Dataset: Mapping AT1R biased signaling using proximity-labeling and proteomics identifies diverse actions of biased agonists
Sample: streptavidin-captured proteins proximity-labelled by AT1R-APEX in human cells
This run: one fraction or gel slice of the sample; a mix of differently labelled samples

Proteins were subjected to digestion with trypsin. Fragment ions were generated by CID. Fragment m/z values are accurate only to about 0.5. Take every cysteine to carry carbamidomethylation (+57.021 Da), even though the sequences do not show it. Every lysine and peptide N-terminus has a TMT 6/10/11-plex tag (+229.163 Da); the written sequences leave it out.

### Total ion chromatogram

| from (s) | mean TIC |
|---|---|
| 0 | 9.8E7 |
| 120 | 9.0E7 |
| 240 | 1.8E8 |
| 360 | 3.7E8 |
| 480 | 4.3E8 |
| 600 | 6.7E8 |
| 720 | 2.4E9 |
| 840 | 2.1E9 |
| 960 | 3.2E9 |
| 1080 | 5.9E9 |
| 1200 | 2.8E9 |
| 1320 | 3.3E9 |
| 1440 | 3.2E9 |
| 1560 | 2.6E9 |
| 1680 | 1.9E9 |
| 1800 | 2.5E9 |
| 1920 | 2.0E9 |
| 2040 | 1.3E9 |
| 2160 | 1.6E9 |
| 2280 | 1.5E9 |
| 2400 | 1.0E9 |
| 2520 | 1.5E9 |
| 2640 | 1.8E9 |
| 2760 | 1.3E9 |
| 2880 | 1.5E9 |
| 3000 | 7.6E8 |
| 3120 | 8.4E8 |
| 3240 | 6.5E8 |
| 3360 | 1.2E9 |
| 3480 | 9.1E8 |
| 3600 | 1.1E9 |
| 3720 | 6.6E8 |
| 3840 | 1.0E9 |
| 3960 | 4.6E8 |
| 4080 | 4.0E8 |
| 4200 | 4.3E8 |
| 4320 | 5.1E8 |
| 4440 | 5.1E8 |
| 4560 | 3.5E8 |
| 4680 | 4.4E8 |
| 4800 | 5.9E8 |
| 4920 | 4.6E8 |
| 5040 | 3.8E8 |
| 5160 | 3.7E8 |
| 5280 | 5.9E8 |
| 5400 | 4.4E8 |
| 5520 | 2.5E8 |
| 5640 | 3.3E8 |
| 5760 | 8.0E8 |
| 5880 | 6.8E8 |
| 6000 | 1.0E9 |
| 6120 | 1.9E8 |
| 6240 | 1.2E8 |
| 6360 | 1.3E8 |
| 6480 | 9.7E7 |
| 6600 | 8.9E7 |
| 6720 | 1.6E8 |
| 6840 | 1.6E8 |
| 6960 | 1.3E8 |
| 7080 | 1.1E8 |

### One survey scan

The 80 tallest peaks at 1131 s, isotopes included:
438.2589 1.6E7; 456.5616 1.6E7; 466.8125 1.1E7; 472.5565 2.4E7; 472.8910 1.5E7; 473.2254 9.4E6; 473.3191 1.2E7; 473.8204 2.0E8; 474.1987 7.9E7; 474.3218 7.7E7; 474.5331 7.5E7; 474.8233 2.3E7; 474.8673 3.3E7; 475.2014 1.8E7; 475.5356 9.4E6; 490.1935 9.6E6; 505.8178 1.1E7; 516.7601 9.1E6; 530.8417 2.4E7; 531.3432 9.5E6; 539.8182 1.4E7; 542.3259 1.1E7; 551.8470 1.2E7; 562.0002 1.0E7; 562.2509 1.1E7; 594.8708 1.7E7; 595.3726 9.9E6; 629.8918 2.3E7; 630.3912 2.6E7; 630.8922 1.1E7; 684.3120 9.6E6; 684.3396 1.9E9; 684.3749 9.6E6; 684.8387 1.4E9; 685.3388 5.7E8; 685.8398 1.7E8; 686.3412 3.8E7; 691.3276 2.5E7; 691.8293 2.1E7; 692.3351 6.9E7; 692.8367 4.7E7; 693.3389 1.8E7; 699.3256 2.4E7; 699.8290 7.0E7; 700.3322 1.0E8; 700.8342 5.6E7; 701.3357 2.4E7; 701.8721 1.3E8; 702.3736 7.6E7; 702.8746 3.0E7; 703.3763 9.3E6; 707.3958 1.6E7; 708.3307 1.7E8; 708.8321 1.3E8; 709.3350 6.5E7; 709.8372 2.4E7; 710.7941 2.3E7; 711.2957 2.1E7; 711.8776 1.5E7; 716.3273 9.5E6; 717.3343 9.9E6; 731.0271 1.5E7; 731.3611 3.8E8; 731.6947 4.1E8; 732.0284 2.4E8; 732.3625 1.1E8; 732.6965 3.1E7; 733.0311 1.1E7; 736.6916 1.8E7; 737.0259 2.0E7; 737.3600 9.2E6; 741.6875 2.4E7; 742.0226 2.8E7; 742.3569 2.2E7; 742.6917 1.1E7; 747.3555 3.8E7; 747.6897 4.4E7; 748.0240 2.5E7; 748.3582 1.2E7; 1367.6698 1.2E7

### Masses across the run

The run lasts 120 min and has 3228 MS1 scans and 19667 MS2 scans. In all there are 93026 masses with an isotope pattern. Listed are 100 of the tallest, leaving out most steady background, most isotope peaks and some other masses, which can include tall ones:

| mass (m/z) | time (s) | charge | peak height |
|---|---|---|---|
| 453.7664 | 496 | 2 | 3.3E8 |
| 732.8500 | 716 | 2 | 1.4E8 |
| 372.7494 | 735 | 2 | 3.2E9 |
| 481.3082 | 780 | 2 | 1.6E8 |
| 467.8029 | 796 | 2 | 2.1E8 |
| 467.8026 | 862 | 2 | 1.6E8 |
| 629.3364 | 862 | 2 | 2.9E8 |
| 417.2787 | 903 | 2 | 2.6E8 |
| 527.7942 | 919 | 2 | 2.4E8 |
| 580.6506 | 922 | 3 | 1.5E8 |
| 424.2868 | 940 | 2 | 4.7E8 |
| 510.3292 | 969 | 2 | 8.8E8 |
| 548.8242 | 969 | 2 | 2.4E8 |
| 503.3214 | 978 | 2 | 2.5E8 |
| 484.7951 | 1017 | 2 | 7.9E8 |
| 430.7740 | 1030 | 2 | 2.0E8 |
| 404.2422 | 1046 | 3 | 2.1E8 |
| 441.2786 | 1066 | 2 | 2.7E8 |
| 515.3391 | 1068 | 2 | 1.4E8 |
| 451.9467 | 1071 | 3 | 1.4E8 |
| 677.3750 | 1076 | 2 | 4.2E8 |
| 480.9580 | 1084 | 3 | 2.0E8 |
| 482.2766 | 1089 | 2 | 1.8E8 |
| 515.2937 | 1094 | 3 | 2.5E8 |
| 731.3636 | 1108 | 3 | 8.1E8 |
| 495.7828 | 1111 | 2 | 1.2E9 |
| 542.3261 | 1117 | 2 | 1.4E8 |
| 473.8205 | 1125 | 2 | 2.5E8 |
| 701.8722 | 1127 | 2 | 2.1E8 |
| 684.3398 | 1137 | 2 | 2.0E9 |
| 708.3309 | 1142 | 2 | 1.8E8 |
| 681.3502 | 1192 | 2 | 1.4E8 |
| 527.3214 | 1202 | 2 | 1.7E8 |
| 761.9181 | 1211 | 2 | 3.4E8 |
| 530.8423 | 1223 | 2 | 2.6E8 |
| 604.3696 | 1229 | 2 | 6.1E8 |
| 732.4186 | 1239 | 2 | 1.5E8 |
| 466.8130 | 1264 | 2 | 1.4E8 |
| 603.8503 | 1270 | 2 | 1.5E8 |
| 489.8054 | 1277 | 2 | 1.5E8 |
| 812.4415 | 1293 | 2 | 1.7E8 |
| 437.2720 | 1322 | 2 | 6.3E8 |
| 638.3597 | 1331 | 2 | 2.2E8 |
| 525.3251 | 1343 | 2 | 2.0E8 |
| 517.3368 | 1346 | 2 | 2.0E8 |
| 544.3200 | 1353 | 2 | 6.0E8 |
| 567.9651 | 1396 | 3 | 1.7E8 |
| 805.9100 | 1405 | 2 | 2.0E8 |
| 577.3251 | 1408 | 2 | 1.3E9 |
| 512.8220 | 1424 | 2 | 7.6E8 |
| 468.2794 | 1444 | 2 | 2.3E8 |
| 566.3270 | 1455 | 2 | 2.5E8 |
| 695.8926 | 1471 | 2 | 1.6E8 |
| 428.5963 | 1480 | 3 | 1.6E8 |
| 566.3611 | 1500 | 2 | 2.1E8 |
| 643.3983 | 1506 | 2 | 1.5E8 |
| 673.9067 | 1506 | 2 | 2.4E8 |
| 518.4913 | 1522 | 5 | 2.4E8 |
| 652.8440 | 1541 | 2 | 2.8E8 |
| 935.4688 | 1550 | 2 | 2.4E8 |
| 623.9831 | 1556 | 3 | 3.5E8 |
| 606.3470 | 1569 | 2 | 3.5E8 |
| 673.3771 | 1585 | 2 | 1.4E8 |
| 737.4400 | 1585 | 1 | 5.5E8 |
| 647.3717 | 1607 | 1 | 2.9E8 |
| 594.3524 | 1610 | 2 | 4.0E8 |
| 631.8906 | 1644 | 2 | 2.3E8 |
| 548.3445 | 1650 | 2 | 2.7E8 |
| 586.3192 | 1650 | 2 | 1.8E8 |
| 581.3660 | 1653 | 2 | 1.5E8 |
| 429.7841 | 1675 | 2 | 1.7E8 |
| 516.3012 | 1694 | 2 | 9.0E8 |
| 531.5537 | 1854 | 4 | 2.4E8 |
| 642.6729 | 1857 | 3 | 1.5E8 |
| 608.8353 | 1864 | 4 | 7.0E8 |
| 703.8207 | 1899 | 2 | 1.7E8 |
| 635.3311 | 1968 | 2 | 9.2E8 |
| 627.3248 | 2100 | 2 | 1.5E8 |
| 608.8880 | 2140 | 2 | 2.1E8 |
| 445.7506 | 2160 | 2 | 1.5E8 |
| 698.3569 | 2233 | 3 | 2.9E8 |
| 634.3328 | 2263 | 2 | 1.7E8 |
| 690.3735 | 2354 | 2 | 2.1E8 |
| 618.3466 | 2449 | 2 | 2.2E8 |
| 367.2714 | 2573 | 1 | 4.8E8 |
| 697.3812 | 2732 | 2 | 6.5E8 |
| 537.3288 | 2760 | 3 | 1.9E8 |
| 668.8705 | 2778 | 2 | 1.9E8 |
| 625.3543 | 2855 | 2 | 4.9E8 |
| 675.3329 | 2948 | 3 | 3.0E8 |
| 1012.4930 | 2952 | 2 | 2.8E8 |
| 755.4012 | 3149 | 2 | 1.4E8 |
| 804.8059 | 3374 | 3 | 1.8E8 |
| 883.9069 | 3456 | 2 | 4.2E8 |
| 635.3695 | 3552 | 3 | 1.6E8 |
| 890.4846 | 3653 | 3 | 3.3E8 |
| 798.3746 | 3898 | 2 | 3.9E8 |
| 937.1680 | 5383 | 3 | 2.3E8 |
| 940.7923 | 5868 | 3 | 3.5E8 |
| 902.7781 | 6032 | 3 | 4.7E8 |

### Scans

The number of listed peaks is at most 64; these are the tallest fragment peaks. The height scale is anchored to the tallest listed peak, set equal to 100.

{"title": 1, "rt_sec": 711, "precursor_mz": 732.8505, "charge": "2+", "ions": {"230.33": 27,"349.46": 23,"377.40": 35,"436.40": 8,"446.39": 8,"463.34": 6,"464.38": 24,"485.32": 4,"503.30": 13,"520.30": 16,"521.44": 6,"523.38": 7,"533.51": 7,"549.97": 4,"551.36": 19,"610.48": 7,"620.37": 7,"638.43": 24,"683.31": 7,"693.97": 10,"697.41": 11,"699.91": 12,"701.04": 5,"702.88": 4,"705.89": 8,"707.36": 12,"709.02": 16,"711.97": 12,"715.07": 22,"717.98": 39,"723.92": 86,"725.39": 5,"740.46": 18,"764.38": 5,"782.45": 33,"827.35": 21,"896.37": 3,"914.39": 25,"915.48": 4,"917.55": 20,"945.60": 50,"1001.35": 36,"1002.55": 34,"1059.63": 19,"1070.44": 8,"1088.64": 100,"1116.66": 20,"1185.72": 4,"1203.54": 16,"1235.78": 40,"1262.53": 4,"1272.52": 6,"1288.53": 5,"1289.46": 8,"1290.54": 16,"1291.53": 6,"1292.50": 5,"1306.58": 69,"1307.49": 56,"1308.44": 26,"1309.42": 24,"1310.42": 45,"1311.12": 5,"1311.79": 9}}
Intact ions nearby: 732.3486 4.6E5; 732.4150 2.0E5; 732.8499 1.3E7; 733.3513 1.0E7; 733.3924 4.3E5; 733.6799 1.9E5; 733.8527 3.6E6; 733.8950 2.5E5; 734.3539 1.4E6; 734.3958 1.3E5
Assignments: 463.34 [y5], 520.30 [y6], 683.31 [y7], 740.46 [y8], 827.35 [y9], 914.39 [y10], 1001.35 [y11], 1088.64 [y12], 377.40 [b1], 464.38 [b2], 551.36 [b3], 638.43 [b4], 725.39 [b5], 782.45 [b6], 945.60 [b7], 1059.63 [b9], 1116.66 [b10], 1203.54 [b11], 1290.54 [b12], 503.30 [y6-NH3], 533.51 [b3-H2O], 620.37 [b4-H2O], 707.36 [b5-H2O], 764.38 [b6-H2O], 1185.72 [b11-H2O], 1272.52 [b12-H2O], 436.40 [a2], 523.38 [a3], 610.48 [a4], 697.41 [a5], 917.55 [a7], 349.46 [a1 or y3], 723.92 [precursor-H2O^2], 521.44 [y6 13C], 915.48 [y10 13C], 1291.53 [b12 13C]
Proposed peptides: {"FSSSSGYGGGSSR": "very high, 99%"}

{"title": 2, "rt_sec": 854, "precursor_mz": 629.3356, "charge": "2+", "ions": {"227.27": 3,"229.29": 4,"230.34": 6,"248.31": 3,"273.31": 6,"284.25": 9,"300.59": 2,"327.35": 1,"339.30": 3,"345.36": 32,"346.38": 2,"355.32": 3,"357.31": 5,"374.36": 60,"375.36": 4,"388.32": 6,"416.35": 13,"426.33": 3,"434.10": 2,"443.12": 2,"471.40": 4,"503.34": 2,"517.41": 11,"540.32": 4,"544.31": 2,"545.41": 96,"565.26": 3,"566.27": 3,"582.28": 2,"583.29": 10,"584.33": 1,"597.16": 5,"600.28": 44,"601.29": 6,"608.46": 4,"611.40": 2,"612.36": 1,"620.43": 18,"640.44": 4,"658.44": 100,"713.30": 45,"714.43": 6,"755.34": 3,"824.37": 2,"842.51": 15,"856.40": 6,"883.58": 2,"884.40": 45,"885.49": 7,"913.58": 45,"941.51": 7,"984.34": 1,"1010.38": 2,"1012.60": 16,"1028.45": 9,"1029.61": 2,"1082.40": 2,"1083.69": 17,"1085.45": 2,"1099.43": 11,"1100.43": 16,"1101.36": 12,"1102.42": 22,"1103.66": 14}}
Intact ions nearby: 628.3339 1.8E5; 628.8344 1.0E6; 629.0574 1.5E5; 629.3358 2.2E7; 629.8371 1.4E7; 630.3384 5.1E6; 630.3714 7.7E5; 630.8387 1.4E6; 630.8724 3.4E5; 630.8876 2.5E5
Assignments: 374.36 [y4], 503.34 [y5], 600.28 [y6], 713.30 [y7], 842.51 [y8], 913.58 [y9], 345.36 [b1], 416.35 [b2], 545.41 [b3], 658.44 [b4], 755.34 [b5], 884.40 [b6], 941.51 [b7], 1012.60 [b8], 1083.69 [b9], 229.29 [y2-NH3], 583.29 [y6-NH3], 824.37 [y8-H2O], 640.44 [b4-H2O], 388.32 [a2], 517.41 [a3], 620.43 [precursor-H2O^2], 375.36 [y4 13C], 584.33 [y6-NH3 13C], 601.29 [y6 13C], 714.43 [y7 13C], 885.49 [b6 13C]
Proposed peptides: {"DAEIPEGAAR": "very high, 99%"}

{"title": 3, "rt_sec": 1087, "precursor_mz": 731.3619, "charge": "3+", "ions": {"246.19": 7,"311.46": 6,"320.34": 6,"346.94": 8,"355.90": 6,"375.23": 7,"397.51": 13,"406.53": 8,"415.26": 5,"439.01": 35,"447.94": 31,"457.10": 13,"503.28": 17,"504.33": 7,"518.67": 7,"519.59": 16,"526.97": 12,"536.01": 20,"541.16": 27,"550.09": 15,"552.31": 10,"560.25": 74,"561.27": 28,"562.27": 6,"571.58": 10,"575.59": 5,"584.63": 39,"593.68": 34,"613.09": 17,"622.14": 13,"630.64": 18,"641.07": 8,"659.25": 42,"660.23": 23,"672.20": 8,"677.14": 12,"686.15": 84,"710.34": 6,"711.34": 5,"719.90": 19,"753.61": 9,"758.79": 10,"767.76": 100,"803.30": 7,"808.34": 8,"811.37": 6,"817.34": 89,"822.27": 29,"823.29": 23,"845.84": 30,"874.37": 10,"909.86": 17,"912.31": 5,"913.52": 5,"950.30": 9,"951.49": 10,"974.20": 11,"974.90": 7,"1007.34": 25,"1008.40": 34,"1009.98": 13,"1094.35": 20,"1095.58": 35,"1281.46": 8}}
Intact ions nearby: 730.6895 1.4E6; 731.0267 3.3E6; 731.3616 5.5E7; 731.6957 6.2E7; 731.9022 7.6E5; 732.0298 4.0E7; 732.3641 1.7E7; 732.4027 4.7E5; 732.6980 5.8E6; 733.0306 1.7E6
Assignments: 246.19 [y2], 375.23 [y3], 503.28 [y5], 560.25 [y6], 659.25 [y7], 822.27 [y8], 950.30 [y9], 1007.34 [y10], 1094.35 [y11], 415.26 [b2], 552.31 [b3], 320.34 [b4^2], 710.34 [b5], 355.90 [b5^2], 811.37 [b6], 912.31 [b7], 457.10 [b7^2], 550.09 [b8^2], 593.68 [b9^2], 686.15 [b11^2], 767.76 [b12^2], 817.34 [b13^2], 845.84 [b14^2], 874.37 [b15^2], 909.86 [b16^2], 974.20 [b17^2], 1009.98 [b18^2], 622.14 [b4-NH3 or b10^2], 758.79 [b12-NH3^2 or b12-H2O^2], 561.27 [y6 13C], 660.23 [y7 13C]
Proposed peptides: {"NAHSATTWSGQYVGGAEAR": "very high, 99%"}

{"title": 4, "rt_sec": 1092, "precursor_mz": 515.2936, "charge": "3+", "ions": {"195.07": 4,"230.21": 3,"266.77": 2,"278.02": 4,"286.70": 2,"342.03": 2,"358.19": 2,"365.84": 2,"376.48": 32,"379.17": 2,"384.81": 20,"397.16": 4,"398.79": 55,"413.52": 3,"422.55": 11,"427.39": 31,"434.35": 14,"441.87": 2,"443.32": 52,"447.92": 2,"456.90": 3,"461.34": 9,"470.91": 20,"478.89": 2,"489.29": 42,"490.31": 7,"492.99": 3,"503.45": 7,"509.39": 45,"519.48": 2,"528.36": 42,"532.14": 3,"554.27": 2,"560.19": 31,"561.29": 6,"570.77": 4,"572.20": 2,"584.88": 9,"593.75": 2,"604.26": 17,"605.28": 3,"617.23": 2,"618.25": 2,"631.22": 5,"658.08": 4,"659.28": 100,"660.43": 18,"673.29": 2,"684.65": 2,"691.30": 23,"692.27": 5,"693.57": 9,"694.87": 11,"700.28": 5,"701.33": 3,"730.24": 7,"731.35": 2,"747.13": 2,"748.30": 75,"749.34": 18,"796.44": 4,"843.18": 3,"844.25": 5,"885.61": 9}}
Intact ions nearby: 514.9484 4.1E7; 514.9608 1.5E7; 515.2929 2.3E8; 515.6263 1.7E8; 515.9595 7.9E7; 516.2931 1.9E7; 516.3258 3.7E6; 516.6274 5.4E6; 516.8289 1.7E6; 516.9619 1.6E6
Assignments: 489.29 [y2], 604.26 [y3], 691.30 [y4], 748.30 [y5], 443.32 [y6^2], 560.19 [b3], 659.28 [b4], 796.44 [b5], 398.79 [b5^2], 427.39 [b6^2], 470.91 [b7^2], 528.36 [b8^2], 584.88 [b9^2], 358.19 [y1-H2O], 673.29 [y4-H2O], 434.35 [y6-H2O^2], 532.14 [a3], 509.39 [precursor-H2O^3], 490.31 [y2 13C], 561.29 [b3 13C], 605.28 [y3 13C], 660.43 [b4 13C], 692.27 [y4 13C], 749.34 [y5 13C]
Proposed peptides: {"ACVVHGSDLK": "very high, 99%"}

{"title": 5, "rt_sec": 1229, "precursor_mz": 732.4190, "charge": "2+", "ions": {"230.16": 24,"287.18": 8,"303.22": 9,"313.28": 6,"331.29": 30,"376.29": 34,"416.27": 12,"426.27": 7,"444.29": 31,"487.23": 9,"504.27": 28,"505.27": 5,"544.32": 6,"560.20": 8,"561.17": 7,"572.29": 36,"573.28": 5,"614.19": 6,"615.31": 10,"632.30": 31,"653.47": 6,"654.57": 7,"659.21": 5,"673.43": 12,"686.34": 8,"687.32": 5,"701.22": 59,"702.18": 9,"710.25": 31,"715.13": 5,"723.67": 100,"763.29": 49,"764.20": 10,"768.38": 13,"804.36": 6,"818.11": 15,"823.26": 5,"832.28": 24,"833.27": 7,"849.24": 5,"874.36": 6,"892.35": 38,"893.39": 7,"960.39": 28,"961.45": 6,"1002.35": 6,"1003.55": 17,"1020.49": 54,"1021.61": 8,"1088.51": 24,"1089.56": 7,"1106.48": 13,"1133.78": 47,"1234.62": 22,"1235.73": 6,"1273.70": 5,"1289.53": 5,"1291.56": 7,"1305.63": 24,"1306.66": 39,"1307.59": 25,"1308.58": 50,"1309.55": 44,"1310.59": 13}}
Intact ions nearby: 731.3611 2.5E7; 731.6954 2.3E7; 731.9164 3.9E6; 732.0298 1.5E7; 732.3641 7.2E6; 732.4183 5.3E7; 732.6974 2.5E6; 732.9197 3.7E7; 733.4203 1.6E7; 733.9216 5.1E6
Assignments: 376.29 [y1], 504.27 [y2], 632.30 [y3], 763.29 [y4], 892.35 [y5], 1020.49 [y6], 1133.78 [y7], 331.29 [b1], 444.29 [b2], 572.29 [b3], 701.22 [b4], 832.28 [b5], 960.39 [b6], 1088.51 [b7], 487.23 [y2-NH3], 614.19 [y3-H2O], 615.31 [y3-NH3], 874.36 [y5-H2O], 1002.35 [y6-H2O], 1003.55 [y6-NH3], 426.27 [b2-H2O], 303.22 [a1], 416.27 [a2], 544.32 [a3], 673.43 [a4], 804.36 [a5], 723.67 [precursor-H2O^2], 505.27 [y2 13C], 573.28 [b3 13C], 702.18 [b4 13C], 764.20 [y4 13C], 833.27 [b5 13C], 893.39 [y5 13C], 961.45 [b6 13C], 1021.61 [y6 13C], 1089.56 [b7 13C]
Proposed peptides: {"TIQEMQQK": "very high, 99%"}

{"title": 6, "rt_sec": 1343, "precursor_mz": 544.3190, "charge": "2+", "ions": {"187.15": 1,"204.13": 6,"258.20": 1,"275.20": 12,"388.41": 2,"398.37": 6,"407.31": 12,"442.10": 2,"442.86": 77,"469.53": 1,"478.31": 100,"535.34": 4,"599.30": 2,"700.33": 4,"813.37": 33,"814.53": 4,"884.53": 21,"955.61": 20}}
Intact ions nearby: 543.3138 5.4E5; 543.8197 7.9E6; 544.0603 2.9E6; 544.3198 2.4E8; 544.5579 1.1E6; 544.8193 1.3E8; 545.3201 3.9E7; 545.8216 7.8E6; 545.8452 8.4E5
Assignments: 204.13 [y2], 275.20 [y3], 388.41 [y4], 700.33 [b4], 813.37 [b5], 884.53 [b6], 955.61 [b7], 187.15 [y2-NH3], 258.20 [y3-NH3], 535.34 [precursor-H2O^2], 814.53 [b5 13C]
Proposed peptides: {"IQQTIAAN": "very high, 99%"}

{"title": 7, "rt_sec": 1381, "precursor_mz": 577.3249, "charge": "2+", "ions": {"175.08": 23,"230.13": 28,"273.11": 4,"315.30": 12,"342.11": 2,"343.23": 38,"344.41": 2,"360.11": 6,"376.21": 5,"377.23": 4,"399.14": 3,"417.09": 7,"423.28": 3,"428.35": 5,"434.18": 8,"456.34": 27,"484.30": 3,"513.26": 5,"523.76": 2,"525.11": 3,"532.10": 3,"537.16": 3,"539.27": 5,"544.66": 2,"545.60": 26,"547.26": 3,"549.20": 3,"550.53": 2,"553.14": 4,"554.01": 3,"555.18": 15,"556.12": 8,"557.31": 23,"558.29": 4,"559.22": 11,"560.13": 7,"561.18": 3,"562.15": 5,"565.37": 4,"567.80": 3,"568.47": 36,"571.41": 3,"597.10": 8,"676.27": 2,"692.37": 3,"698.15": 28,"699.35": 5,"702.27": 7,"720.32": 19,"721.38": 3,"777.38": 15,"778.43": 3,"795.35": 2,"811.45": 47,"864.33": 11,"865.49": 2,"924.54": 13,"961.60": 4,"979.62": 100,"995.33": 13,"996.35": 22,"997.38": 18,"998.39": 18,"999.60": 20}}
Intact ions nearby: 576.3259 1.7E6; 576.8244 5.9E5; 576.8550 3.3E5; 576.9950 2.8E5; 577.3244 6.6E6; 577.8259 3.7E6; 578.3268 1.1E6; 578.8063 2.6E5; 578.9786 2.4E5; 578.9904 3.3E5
Assignments: 175.08 [y1], 434.18 [y4], 597.10 [y5], 698.15 [y6], 811.45 [y7], 343.23 [b1], 456.34 [b2], 557.31 [b3], 720.32 [b4], 777.38 [b5], 864.33 [b6], 979.62 [b7], 273.11 [y2-NH3], 360.11 [y3-NH3], 417.09 [y4-NH3], 539.27 [b3-H2O], 702.27 [b4-H2O], 961.60 [b7-H2O], 315.30 [a1], 428.35 [a2], 568.47 [precursor-H2O^2], 558.29 [b3 13C], 699.35 [y6 13C], 721.38 [b4 13C], 778.43 [b5 13C], 865.49 [b6 13C]
Proposed peptides: {"LITYGSDR": "very high, 99%"}

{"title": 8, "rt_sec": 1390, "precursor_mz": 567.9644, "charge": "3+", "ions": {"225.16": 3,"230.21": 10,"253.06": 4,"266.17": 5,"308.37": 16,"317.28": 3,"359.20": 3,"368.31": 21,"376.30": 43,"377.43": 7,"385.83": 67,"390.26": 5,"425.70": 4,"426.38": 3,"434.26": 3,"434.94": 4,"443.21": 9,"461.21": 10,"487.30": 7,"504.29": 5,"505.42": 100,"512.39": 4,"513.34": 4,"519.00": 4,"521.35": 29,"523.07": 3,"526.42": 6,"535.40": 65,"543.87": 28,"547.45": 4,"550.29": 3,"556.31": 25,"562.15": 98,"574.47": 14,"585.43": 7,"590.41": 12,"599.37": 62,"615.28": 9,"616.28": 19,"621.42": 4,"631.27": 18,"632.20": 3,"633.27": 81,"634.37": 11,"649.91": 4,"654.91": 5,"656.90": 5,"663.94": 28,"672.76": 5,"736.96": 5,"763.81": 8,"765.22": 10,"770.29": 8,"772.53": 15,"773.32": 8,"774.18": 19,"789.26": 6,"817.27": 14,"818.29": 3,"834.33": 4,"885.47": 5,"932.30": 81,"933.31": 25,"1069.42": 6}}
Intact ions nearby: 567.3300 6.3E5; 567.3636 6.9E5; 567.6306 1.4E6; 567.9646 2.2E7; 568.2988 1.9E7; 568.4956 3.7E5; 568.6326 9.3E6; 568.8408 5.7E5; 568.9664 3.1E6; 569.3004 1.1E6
Assignments: 376.30 [y1], 505.42 [y2], 633.27 [y3], 317.28 [y3^2], 770.29 [y4], 385.83 [y4^2], 885.47 [y5], 621.42 [y8^2], 656.90 [y9^2], 390.26 [b1], 461.21 [b2], 574.47 [b3], 631.27 [b4], 817.27 [b5], 932.30 [b6], 1069.42 [b7], 535.40 [b7^2], 599.37 [b8^2], 663.94 [b9^2], 359.20 [y1-NH3], 487.30 [y2-H2O], 615.28 [y3-H2O], 616.28 [y3-NH3], 590.41 [b8-H2O^2], 443.21 [y5^2 or b2-H2O], 556.31 [b3-H2O or y7-NH3^2], 562.15 [precursor-H2O^3], 377.43 [y1 13C], 632.20 [b4 13C], 634.37 [y3 13C], 818.29 [b5 13C], 933.31 [b6 13C]
Proposed peptides: {"CALGWDHQEK": "very high, 99%"}

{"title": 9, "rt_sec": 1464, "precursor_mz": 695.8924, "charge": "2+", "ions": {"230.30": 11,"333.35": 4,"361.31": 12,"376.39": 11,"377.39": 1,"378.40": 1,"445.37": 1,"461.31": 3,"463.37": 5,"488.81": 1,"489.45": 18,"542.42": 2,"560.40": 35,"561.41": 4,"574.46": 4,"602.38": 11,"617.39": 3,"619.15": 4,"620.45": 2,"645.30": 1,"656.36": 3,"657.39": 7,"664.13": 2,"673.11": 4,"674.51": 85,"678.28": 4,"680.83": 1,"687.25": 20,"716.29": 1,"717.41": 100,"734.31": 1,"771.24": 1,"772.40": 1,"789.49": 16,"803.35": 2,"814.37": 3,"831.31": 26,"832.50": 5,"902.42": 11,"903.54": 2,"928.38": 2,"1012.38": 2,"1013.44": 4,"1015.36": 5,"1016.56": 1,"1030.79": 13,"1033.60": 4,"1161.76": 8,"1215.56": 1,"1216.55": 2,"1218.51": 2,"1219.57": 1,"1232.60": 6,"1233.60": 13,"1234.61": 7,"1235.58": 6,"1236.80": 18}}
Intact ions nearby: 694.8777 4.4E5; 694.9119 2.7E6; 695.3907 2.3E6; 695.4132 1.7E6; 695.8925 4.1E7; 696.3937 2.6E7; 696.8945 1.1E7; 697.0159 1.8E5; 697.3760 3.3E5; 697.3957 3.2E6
Assignments: 376.39 [y1], 463.37 [y2], 560.40 [y3], 674.51 [y4], 789.49 [y5], 902.42 [y6], 1030.79 [y7], 361.31 [b1], 489.45 [b2], 602.38 [b3], 717.41 [b4], 831.31 [b5], 542.42 [y3-H2O], 656.36 [y4-H2O], 657.39 [y4-NH3], 814.37 [b5-NH3], 333.35 [a1], 461.31 [a2], 574.46 [a3], 687.25 [precursor-H2O^2], 377.39 [y1 13C], 561.41 [y3 13C], 832.50 [b5 13C], 903.54 [y6 13C]
Proposed peptides: {"MQLDNPSK": "very high, 99%"}

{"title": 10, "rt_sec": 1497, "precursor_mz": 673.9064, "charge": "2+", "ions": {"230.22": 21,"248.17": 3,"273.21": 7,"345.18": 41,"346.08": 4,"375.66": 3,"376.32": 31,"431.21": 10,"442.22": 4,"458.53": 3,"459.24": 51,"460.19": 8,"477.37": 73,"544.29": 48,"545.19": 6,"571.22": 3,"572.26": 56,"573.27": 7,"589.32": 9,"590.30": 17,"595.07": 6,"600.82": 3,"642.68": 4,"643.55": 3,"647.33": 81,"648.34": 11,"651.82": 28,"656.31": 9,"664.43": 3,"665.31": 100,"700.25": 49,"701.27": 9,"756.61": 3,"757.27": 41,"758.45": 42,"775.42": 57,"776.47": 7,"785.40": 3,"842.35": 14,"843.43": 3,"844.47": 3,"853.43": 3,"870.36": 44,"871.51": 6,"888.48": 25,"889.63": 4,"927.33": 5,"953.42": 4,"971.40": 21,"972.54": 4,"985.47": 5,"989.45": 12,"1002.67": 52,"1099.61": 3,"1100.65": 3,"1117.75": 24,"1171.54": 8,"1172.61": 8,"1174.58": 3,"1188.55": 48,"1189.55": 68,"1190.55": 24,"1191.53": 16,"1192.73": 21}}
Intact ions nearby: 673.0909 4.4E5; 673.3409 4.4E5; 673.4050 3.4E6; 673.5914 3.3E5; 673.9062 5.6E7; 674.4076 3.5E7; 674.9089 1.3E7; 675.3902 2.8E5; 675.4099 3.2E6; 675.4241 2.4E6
Assignments: 376.32 [y1], 477.37 [y2], 590.30 [y3], 647.33 [y4], 775.42 [y5], 888.48 [y6], 1002.67 [y7], 345.18 [b1], 459.24 [b2], 572.26 [b3], 700.25 [b4], 757.27 [b5], 870.36 [b6], 971.40 [b7], 985.47 [y7-NH3], 442.22 [b2-NH3], 853.43 [b6-NH3], 953.42 [b7-H2O], 431.21 [a2], 544.29 [a3], 842.35 [a6], 665.31 [precursor-H2O^2], 460.19 [b2 13C], 648.34 [y4 13C], 701.27 [b4 13C], 776.47 [y5 13C], 889.63 [y6 13C], 972.54 [b7 13C]
Proposed peptides: {"DNIQGITK": "very high, 99%"}

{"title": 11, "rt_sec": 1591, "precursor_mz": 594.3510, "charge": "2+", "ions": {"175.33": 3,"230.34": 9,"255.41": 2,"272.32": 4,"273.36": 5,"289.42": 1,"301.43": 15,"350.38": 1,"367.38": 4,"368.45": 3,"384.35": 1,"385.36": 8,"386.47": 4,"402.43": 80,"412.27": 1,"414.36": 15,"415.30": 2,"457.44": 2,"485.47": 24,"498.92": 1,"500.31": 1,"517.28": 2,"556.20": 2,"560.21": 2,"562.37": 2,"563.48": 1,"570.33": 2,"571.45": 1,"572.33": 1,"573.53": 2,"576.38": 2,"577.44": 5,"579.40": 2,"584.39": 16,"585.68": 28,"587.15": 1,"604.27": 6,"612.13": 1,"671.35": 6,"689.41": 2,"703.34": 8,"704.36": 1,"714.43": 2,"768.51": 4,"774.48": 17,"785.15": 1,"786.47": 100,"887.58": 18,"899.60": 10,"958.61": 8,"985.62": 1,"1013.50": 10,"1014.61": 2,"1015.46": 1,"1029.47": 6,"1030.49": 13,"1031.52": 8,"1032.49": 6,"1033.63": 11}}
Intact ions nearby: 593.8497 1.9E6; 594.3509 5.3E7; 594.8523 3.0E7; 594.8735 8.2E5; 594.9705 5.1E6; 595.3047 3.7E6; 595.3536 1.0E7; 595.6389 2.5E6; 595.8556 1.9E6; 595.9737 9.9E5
Assignments: 175.33 [y1], 402.43 [y3], 517.28 [y4], 604.27 [y5], 703.34 [y6], 774.48 [y7], 887.58 [y8], 301.43 [b1], 414.36 [b2], 485.47 [b3], 584.39 [b4], 671.35 [b5], 786.47 [b6], 899.60 [b7], 1013.50 [b8], 272.32 [y2-NH3], 385.36 [y3-NH3], 768.51 [b6-H2O], 273.36 [a1], 585.68 [precursor-H2O^2], 415.30 [b2 13C], 704.36 [y6 13C], 1014.61 [b8 13C]
Proposed peptides: {"ALAVSDLNR": "very high, 99%"}

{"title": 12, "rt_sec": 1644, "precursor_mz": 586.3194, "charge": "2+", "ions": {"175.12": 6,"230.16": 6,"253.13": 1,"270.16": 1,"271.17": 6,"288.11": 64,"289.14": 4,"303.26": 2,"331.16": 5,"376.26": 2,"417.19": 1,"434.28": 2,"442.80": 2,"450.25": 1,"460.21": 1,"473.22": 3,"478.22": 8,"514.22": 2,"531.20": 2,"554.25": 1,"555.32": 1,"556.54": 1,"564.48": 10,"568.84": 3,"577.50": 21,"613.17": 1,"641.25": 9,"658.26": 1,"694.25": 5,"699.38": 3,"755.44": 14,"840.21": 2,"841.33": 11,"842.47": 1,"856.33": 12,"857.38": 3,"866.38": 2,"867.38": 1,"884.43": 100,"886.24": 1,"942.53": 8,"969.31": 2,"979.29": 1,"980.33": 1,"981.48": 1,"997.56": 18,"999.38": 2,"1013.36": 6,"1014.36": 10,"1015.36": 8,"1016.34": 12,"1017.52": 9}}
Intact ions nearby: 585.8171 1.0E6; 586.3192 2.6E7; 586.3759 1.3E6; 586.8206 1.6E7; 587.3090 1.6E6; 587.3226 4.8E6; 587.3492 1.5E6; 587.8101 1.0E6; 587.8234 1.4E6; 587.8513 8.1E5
Assignments: 175.12 [y1], 288.11 [y2], 417.19 [y3], 694.25 [y5], 841.33 [y6], 331.16 [b1], 478.22 [b2], 641.25 [b3], 755.44 [b4], 884.43 [b5], 997.56 [b6], 271.17 [y2-NH3], 866.38 [b5-H2O], 856.33 [a5], 577.50 [precursor-H2O^2], 842.47 [y6 13C]
Proposed peptides: {"TFYNELR": "very high, 99%"}

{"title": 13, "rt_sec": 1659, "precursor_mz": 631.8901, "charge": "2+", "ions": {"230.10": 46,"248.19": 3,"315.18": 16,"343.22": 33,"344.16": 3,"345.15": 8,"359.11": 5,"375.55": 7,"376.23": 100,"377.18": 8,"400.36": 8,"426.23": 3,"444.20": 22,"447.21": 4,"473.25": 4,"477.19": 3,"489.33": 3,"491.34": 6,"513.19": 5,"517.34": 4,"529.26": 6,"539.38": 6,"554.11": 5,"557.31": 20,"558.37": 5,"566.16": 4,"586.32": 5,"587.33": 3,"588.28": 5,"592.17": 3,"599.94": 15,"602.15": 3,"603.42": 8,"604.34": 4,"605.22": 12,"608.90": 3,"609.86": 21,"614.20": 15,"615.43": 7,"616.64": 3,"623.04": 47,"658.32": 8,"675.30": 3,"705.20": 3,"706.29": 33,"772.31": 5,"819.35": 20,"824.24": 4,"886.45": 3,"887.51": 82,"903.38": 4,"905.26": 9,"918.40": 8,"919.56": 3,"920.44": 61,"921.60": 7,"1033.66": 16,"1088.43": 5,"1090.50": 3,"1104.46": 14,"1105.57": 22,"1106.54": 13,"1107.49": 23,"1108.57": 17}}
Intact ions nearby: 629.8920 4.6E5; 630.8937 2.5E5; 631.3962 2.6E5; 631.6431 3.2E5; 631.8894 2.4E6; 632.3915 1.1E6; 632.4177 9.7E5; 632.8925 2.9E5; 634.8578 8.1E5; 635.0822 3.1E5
Assignments: 376.23 [y1], 491.34 [y2], 605.22 [y3], 706.29 [y4], 819.35 [y5], 920.44 [y6], 343.22 [b1], 444.20 [b2], 557.31 [b3], 658.32 [b4], 772.31 [b5], 887.51 [b6], 359.11 [y1-NH3], 473.25 [y2-H2O], 588.28 [y3-NH3], 903.38 [y6-NH3], 426.23 [b2-H2O], 539.38 [b3-H2O], 315.18 [a1], 529.26 [a3], 623.04 [precursor-H2O^2], 377.18 [y1 13C], 558.37 [b3 13C], 921.60 [y6 13C]
Proposed peptides: {"ITITNDK": "low, 50%", "ITLTNDK": "low, 50%"}

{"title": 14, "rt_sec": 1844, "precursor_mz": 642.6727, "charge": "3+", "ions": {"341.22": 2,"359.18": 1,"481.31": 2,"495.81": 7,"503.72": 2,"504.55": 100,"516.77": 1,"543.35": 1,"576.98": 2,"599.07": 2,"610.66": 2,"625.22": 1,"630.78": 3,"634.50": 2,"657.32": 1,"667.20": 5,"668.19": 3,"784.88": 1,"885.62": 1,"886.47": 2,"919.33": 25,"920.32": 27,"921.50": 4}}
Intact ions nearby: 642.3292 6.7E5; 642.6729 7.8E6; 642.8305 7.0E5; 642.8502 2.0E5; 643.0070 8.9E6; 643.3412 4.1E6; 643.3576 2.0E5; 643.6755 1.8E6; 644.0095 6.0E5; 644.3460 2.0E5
Assignments: 667.20 [y7], 504.55 [y10^2], 919.33 [b6], 630.78 [b9^2]
Proposed peptides: {"ELANFDPSRPGPPSGR": "high, 90%"}

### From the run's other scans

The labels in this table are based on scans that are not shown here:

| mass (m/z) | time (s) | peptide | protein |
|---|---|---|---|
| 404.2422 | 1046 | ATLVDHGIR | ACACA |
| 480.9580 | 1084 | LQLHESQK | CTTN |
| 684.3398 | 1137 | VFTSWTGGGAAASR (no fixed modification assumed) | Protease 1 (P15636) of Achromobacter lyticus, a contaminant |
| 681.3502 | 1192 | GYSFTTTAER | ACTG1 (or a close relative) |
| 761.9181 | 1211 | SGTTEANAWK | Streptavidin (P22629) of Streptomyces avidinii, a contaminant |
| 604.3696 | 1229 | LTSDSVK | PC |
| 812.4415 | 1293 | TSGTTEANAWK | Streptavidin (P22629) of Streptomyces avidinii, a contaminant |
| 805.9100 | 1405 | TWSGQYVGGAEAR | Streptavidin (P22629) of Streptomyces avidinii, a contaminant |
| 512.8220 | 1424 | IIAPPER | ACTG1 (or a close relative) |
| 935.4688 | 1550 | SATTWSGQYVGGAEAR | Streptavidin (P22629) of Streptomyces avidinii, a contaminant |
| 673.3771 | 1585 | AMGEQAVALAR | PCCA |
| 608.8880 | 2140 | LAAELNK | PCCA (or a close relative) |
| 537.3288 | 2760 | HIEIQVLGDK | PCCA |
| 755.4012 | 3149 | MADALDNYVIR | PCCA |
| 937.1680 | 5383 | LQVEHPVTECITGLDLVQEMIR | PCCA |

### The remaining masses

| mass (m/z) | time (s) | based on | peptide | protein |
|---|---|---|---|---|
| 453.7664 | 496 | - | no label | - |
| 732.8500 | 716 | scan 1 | FSSSSGYGGGSSR | KRT9 (or a close relative), a contaminant |
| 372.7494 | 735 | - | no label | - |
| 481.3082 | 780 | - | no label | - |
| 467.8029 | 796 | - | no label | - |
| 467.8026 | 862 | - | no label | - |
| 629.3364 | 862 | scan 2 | DAEIPEGAAR | IRS4 |
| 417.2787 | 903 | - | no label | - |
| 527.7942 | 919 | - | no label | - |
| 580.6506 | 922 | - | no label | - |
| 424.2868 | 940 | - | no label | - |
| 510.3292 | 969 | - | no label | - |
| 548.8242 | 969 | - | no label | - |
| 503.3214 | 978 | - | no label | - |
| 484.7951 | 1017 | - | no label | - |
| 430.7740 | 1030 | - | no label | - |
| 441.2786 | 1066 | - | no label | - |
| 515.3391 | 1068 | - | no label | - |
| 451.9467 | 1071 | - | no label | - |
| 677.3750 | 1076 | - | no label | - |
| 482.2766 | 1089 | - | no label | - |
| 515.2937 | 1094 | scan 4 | ACVVHGSDLK | ATP1A1 (or a close relative) |
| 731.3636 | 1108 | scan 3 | NAHSATTWSGQYVGGAEAR | Streptavidin (P22629) of Streptomyces avidinii, a contaminant |
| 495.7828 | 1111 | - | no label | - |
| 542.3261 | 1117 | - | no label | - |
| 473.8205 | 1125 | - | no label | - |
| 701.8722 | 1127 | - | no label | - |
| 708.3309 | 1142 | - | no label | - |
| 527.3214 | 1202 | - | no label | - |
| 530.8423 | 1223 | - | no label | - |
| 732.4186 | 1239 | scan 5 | TIQEMQQK | ACTN4 |
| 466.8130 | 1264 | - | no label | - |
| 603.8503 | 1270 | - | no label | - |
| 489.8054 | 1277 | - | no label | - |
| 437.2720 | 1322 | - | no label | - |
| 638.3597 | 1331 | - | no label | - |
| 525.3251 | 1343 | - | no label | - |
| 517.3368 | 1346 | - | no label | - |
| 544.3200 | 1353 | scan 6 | IQQTIAAN | Trypsin (P00761) of Sus scrofa, a contaminant |
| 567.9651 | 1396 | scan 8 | CALGWDHQEK | CTTN |
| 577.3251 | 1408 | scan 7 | LITYGSDR | PCCA |
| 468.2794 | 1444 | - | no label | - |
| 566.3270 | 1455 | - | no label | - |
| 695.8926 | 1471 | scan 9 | MQLDNPSK | ACACA |
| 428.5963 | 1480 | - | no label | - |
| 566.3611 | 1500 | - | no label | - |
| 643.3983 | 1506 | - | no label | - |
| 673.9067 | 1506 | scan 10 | DNIQGITK | H4C1 (or a close relative) |
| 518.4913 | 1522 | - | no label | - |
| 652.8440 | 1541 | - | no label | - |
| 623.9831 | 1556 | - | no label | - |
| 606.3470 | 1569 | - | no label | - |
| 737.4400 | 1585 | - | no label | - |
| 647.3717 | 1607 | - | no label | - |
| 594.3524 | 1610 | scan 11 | ALAVSDLNR | PC |
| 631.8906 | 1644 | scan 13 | ITITNDK (I or L uncertain) | HSPA1A (or a close relative) |
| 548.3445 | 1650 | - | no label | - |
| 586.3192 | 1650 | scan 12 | TFYNELR | ACTG1 (or a close relative) |
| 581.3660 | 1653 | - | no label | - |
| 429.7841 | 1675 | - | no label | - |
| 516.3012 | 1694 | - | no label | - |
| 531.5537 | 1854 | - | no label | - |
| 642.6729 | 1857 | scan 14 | ELANFDPSRPGPPSGR | LSR |
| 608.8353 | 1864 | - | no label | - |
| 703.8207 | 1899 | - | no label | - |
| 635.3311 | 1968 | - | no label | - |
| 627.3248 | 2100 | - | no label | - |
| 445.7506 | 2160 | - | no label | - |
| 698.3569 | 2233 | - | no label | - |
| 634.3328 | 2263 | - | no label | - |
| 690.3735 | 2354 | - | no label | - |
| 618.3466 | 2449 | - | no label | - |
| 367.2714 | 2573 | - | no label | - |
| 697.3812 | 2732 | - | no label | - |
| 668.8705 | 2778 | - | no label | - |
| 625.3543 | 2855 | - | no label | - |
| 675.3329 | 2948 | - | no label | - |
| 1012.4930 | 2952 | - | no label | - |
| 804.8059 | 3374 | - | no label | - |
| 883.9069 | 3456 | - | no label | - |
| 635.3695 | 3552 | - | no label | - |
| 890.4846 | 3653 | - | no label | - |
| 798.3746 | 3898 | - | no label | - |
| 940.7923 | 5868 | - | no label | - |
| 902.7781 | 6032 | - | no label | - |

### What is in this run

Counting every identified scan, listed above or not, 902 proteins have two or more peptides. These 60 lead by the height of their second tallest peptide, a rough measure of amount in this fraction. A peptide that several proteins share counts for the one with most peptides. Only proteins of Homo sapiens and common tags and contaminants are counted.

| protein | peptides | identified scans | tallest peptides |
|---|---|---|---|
| Pyruvate carboxylase, mitochondrial (PC, P11498) | 47 | 64 | 6.1E8 4.0E8 1.4E8 |
| Streptavidin (P22629, Streptomyces avidinii), a common contaminant | 24 | 86 | 8.1E8 3.4E8 2.4E8 |
| Propionyl-CoA carboxylase alpha chain, mitochondrial (PCCA, P05165) | 46 | 115 | 1.3E9 2.3E8 2.1E8 |
| Heat shock 70 kDa protein 1A (HSPA1A, P0DMV8) | 19 | 24 | 2.3E8 2.2E8 4.3E7 |
| Actin, cytoplasmic 2 (ACTG1, P63261) (or a close relative) | 32 | 73 | 7.6E8 1.8E8 1.4E8 |
| Src substrate cortactin (CTTN, Q14247) | 15 | 18 | 2.0E8 1.7E8 7.9E7 |
| Acetyl-CoA carboxylase 1 (ACACA, Q13085) | 71 | 98 | 2.1E8 1.6E8 1.3E8 |
| Alpha-actinin-4 (ACTN4, O43707) | 40 | 71 | 3.7E8 1.5E8 9.6E7 |
| Trypsin (P00761, Sus scrofa), a common contaminant | 18 | 50 | 6.0E8 1.3E8 6.8E7 |
| Insulin receptor substrate 4 (IRS4, O14654) | 28 | 36 | 2.9E8 1.1E8 5.9E7 |
| Histone H4 (H4C1, P62805) | 4 | 4 | 2.4E8 1.1E8 2.3E7 |
| Sodium/potassium-transporting ATPase subunit alpha-1 (ATP1A1, P05023) | 34 | 45 | 2.5E8 9.3E7 5.7E7 |
| Lipolysis-stimulated lipoprotein receptor (LSR, Q86X29) | 15 | 16 | 1.5E8 8.1E7 3.4E7 |
| Protease 1 (P15636, Achromobacter lyticus), a common contaminant | 22 | 44 | 2.0E9 7.8E7 7.1E7 |
| Creatine kinase B-type (CKB, P12277) | 8 | 13 | 8.3E7 7.5E7 1.4E7 |
| Peroxiredoxin-1 (PRDX1, Q06830) | 9 | 12 | 3.3E8 6.7E7 1.7E7 |
| LIM and SH3 domain protein 1 (LASP1, Q14847) | 10 | 10 | 6.3E7 5.3E7 2.2E7 |
| Ezrin (EZR, P15311) | 12 | 15 | 6.6E7 5.0E7 4.2E7 |
| Clathrin heavy chain 1 (CLTC, Q00610) | 47 | 56 | 6.6E7 4.9E7 3.5E7 |
| Keratin, type I cytoskeletal 9 (KRT9, P35527), a common contaminant | 15 | 19 | 1.4E8 4.5E7 1.9E7 |
| Peroxiredoxin-2 (PRDX2, P32119) | 4 | 4 | 1.1E8 4.4E7 1.0E6 |
| Filamin-A (FLNA, P21333) | 53 | 63 | 1.3E8 4.3E7 4.3E7 |
| CD151 antigen (CD151, P48509) | 3 | 3 | 5.1E7 4.1E7 4.1E6 |
| Band 4.1-like protein 2 (EPB41L2, O43491) | 18 | 24 | 7.4E7 3.9E7 3.4E7 |
| Synaptosomal-associated protein 23 (SNAP23, O00161) | 10 | 21 | 1.1E8 3.9E7 3.8E7 |
| Calponin-3 (CNN3, Q15417) | 5 | 5 | 5.0E7 3.9E7 2.7E6 |
| Band 4.1-like protein 3 (EPB41L3, Q9Y2J2) | 15 | 17 | 3.8E7 3.7E7 2.4E7 |
| Peripheral plasma membrane protein CASK (CASK, O14936) | 18 | 25 | 9.3E7 3.5E7 2.7E7 |
| T-complex protein 1 subunit theta (CCT8, P50990) | 13 | 14 | 3.3E7 3.2E7 1.4E7 |
| Tubulin alpha-1B chain (TUBA1B, P68363) (or a close relative) | 18 | 31 | 5.1E7 3.1E7 2.2E7 |
| Ras GTPase-activating-like protein IQGAP1 (IQGAP1, P46940) | 29 | 36 | 4.6E7 3.0E7 1.4E7 |
| Afadin (AFDN, P55196) | 32 | 39 | 3.0E7 2.9E7 2.2E7 |
| Integrin beta-1 (ITGB1, P05556) | 10 | 14 | 4.2E7 2.9E7 1.3E7 |
| Ubiquitin-ribosomal protein eS31 fusion protein (RPS27A, P62979) (or a close relative) | 3 | 3 | 7.4E7 2.9E7 9.7E5 |
| Peptidyl-prolyl cis-trans isomerase FKBP4 (FKBP4, Q02790) | 11 | 12 | 3.7E7 2.7E7 1.2E7 |
| Neutral amino acid transporter B(0) (SLC1A5, Q15758) | 6 | 8 | 6.5E7 2.7E7 7.1E6 |
| Catenin delta-1 (CTNND1, O60716) | 23 | 29 | 2.5E7 2.5E7 2.4E7 |
| Plastin-3 (PLS3, P13797) | 16 | 21 | 4.6E7 2.3E7 1.1E7 |
| Hepatocyte growth factor-regulated tyrosine kinase substrate (HGS, O14964) | 8 | 9 | 5.6E7 2.3E7 1.0E7 |
| Disks large homolog 1 (DLG1, Q12959) | 15 | 16 | 8.3E7 2.2E7 2.2E7 |
| Nectin-2 (NECTIN2, Q92692) | 5 | 6 | 2.3E7 2.2E7 8.1E6 |
| Methylcrotonoyl-CoA carboxylase subunit alpha, mitochondrial (MCCC1, Q96RQ3) | 30 | 46 | 6.7E7 2.1E7 1.4E7 |
| Desmoglein-2 (DSG2, Q14126) | 19 | 20 | 2.6E7 2.1E7 1.7E7 |
| Vinculin (VCL, P18206) | 13 | 13 | 2.3E7 2.1E7 1.7E7 |
| Occludin (OCLN, Q16625) | 3 | 3 | 3.8E7 2.1E7 5.9E5 |
| Keratin, type II cytoskeletal 1 (KRT1, P04264), a common contaminant | 23 | 33 | 3.8E7 2.0E7 1.7E7 |
| Cell division control protein 42 homolog (CDC42, P60953) | 5 | 6 | 9.3E7 1.9E7 6.8E6 |
| Elongation factor 1-alpha 1 (EEF1A1, P68104) (or a close relative) | 5 | 5 | 1.1E8 1.9E7 8.3E6 |
| Filamin-B (FLNB, O75369) | 35 | 38 | 3.9E7 1.8E7 1.7E7 |
| FERM, ARHGEF and pleckstrin domain-containing protein 2 (FARP2, O94887) | 7 | 9 | 2.0E7 1.8E7 9.6E6 |
| Histone H1.4 (H1-4, P10412) | 3 | 3 | 2.9E7 1.8E7 1.1E7 |
| Programmed cell death 6-interacting protein (PDCD6IP, Q8WUM4) | 16 | 16 | 1.9E7 1.7E7 1.6E7 |
| Catenin beta-1 (CTNNB1, P35222) | 13 | 13 | 9.6E7 1.7E7 7.6E6 |
| Arf-GAP domain and FG repeat-containing protein 1 (AGFG1, P52594) | 6 | 6 | 2.0E7 1.7E7 9.4E5 |
| SERPINE1 mRNA-binding protein 1 (SERBP1, Q8NC51) | 6 | 6 | 1.9E7 1.7E7 6.8E6 |
| Calcyclin-binding protein (CACYBP, Q9HB71) | 6 | 6 | 1.7E7 1.7E7 4.5E6 |
| Elongation factor 1-gamma (EEF1G, P26641) | 5 | 5 | 3.0E7 1.7E7 3.2E6 |
| Ras-related protein Rab-35 (RAB35, Q15286) | 4 | 5 | 4.3E7 1.6E7 1.6E7 |
| Myosin light polypeptide 6 (MYL6, P60660) | 4 | 4 | 1.8E7 1.6E7 3.3E6 |
| CD81 antigen (CD81, P60033) | 3 | 4 | 1.9E7 1.6E7 1.7E6 |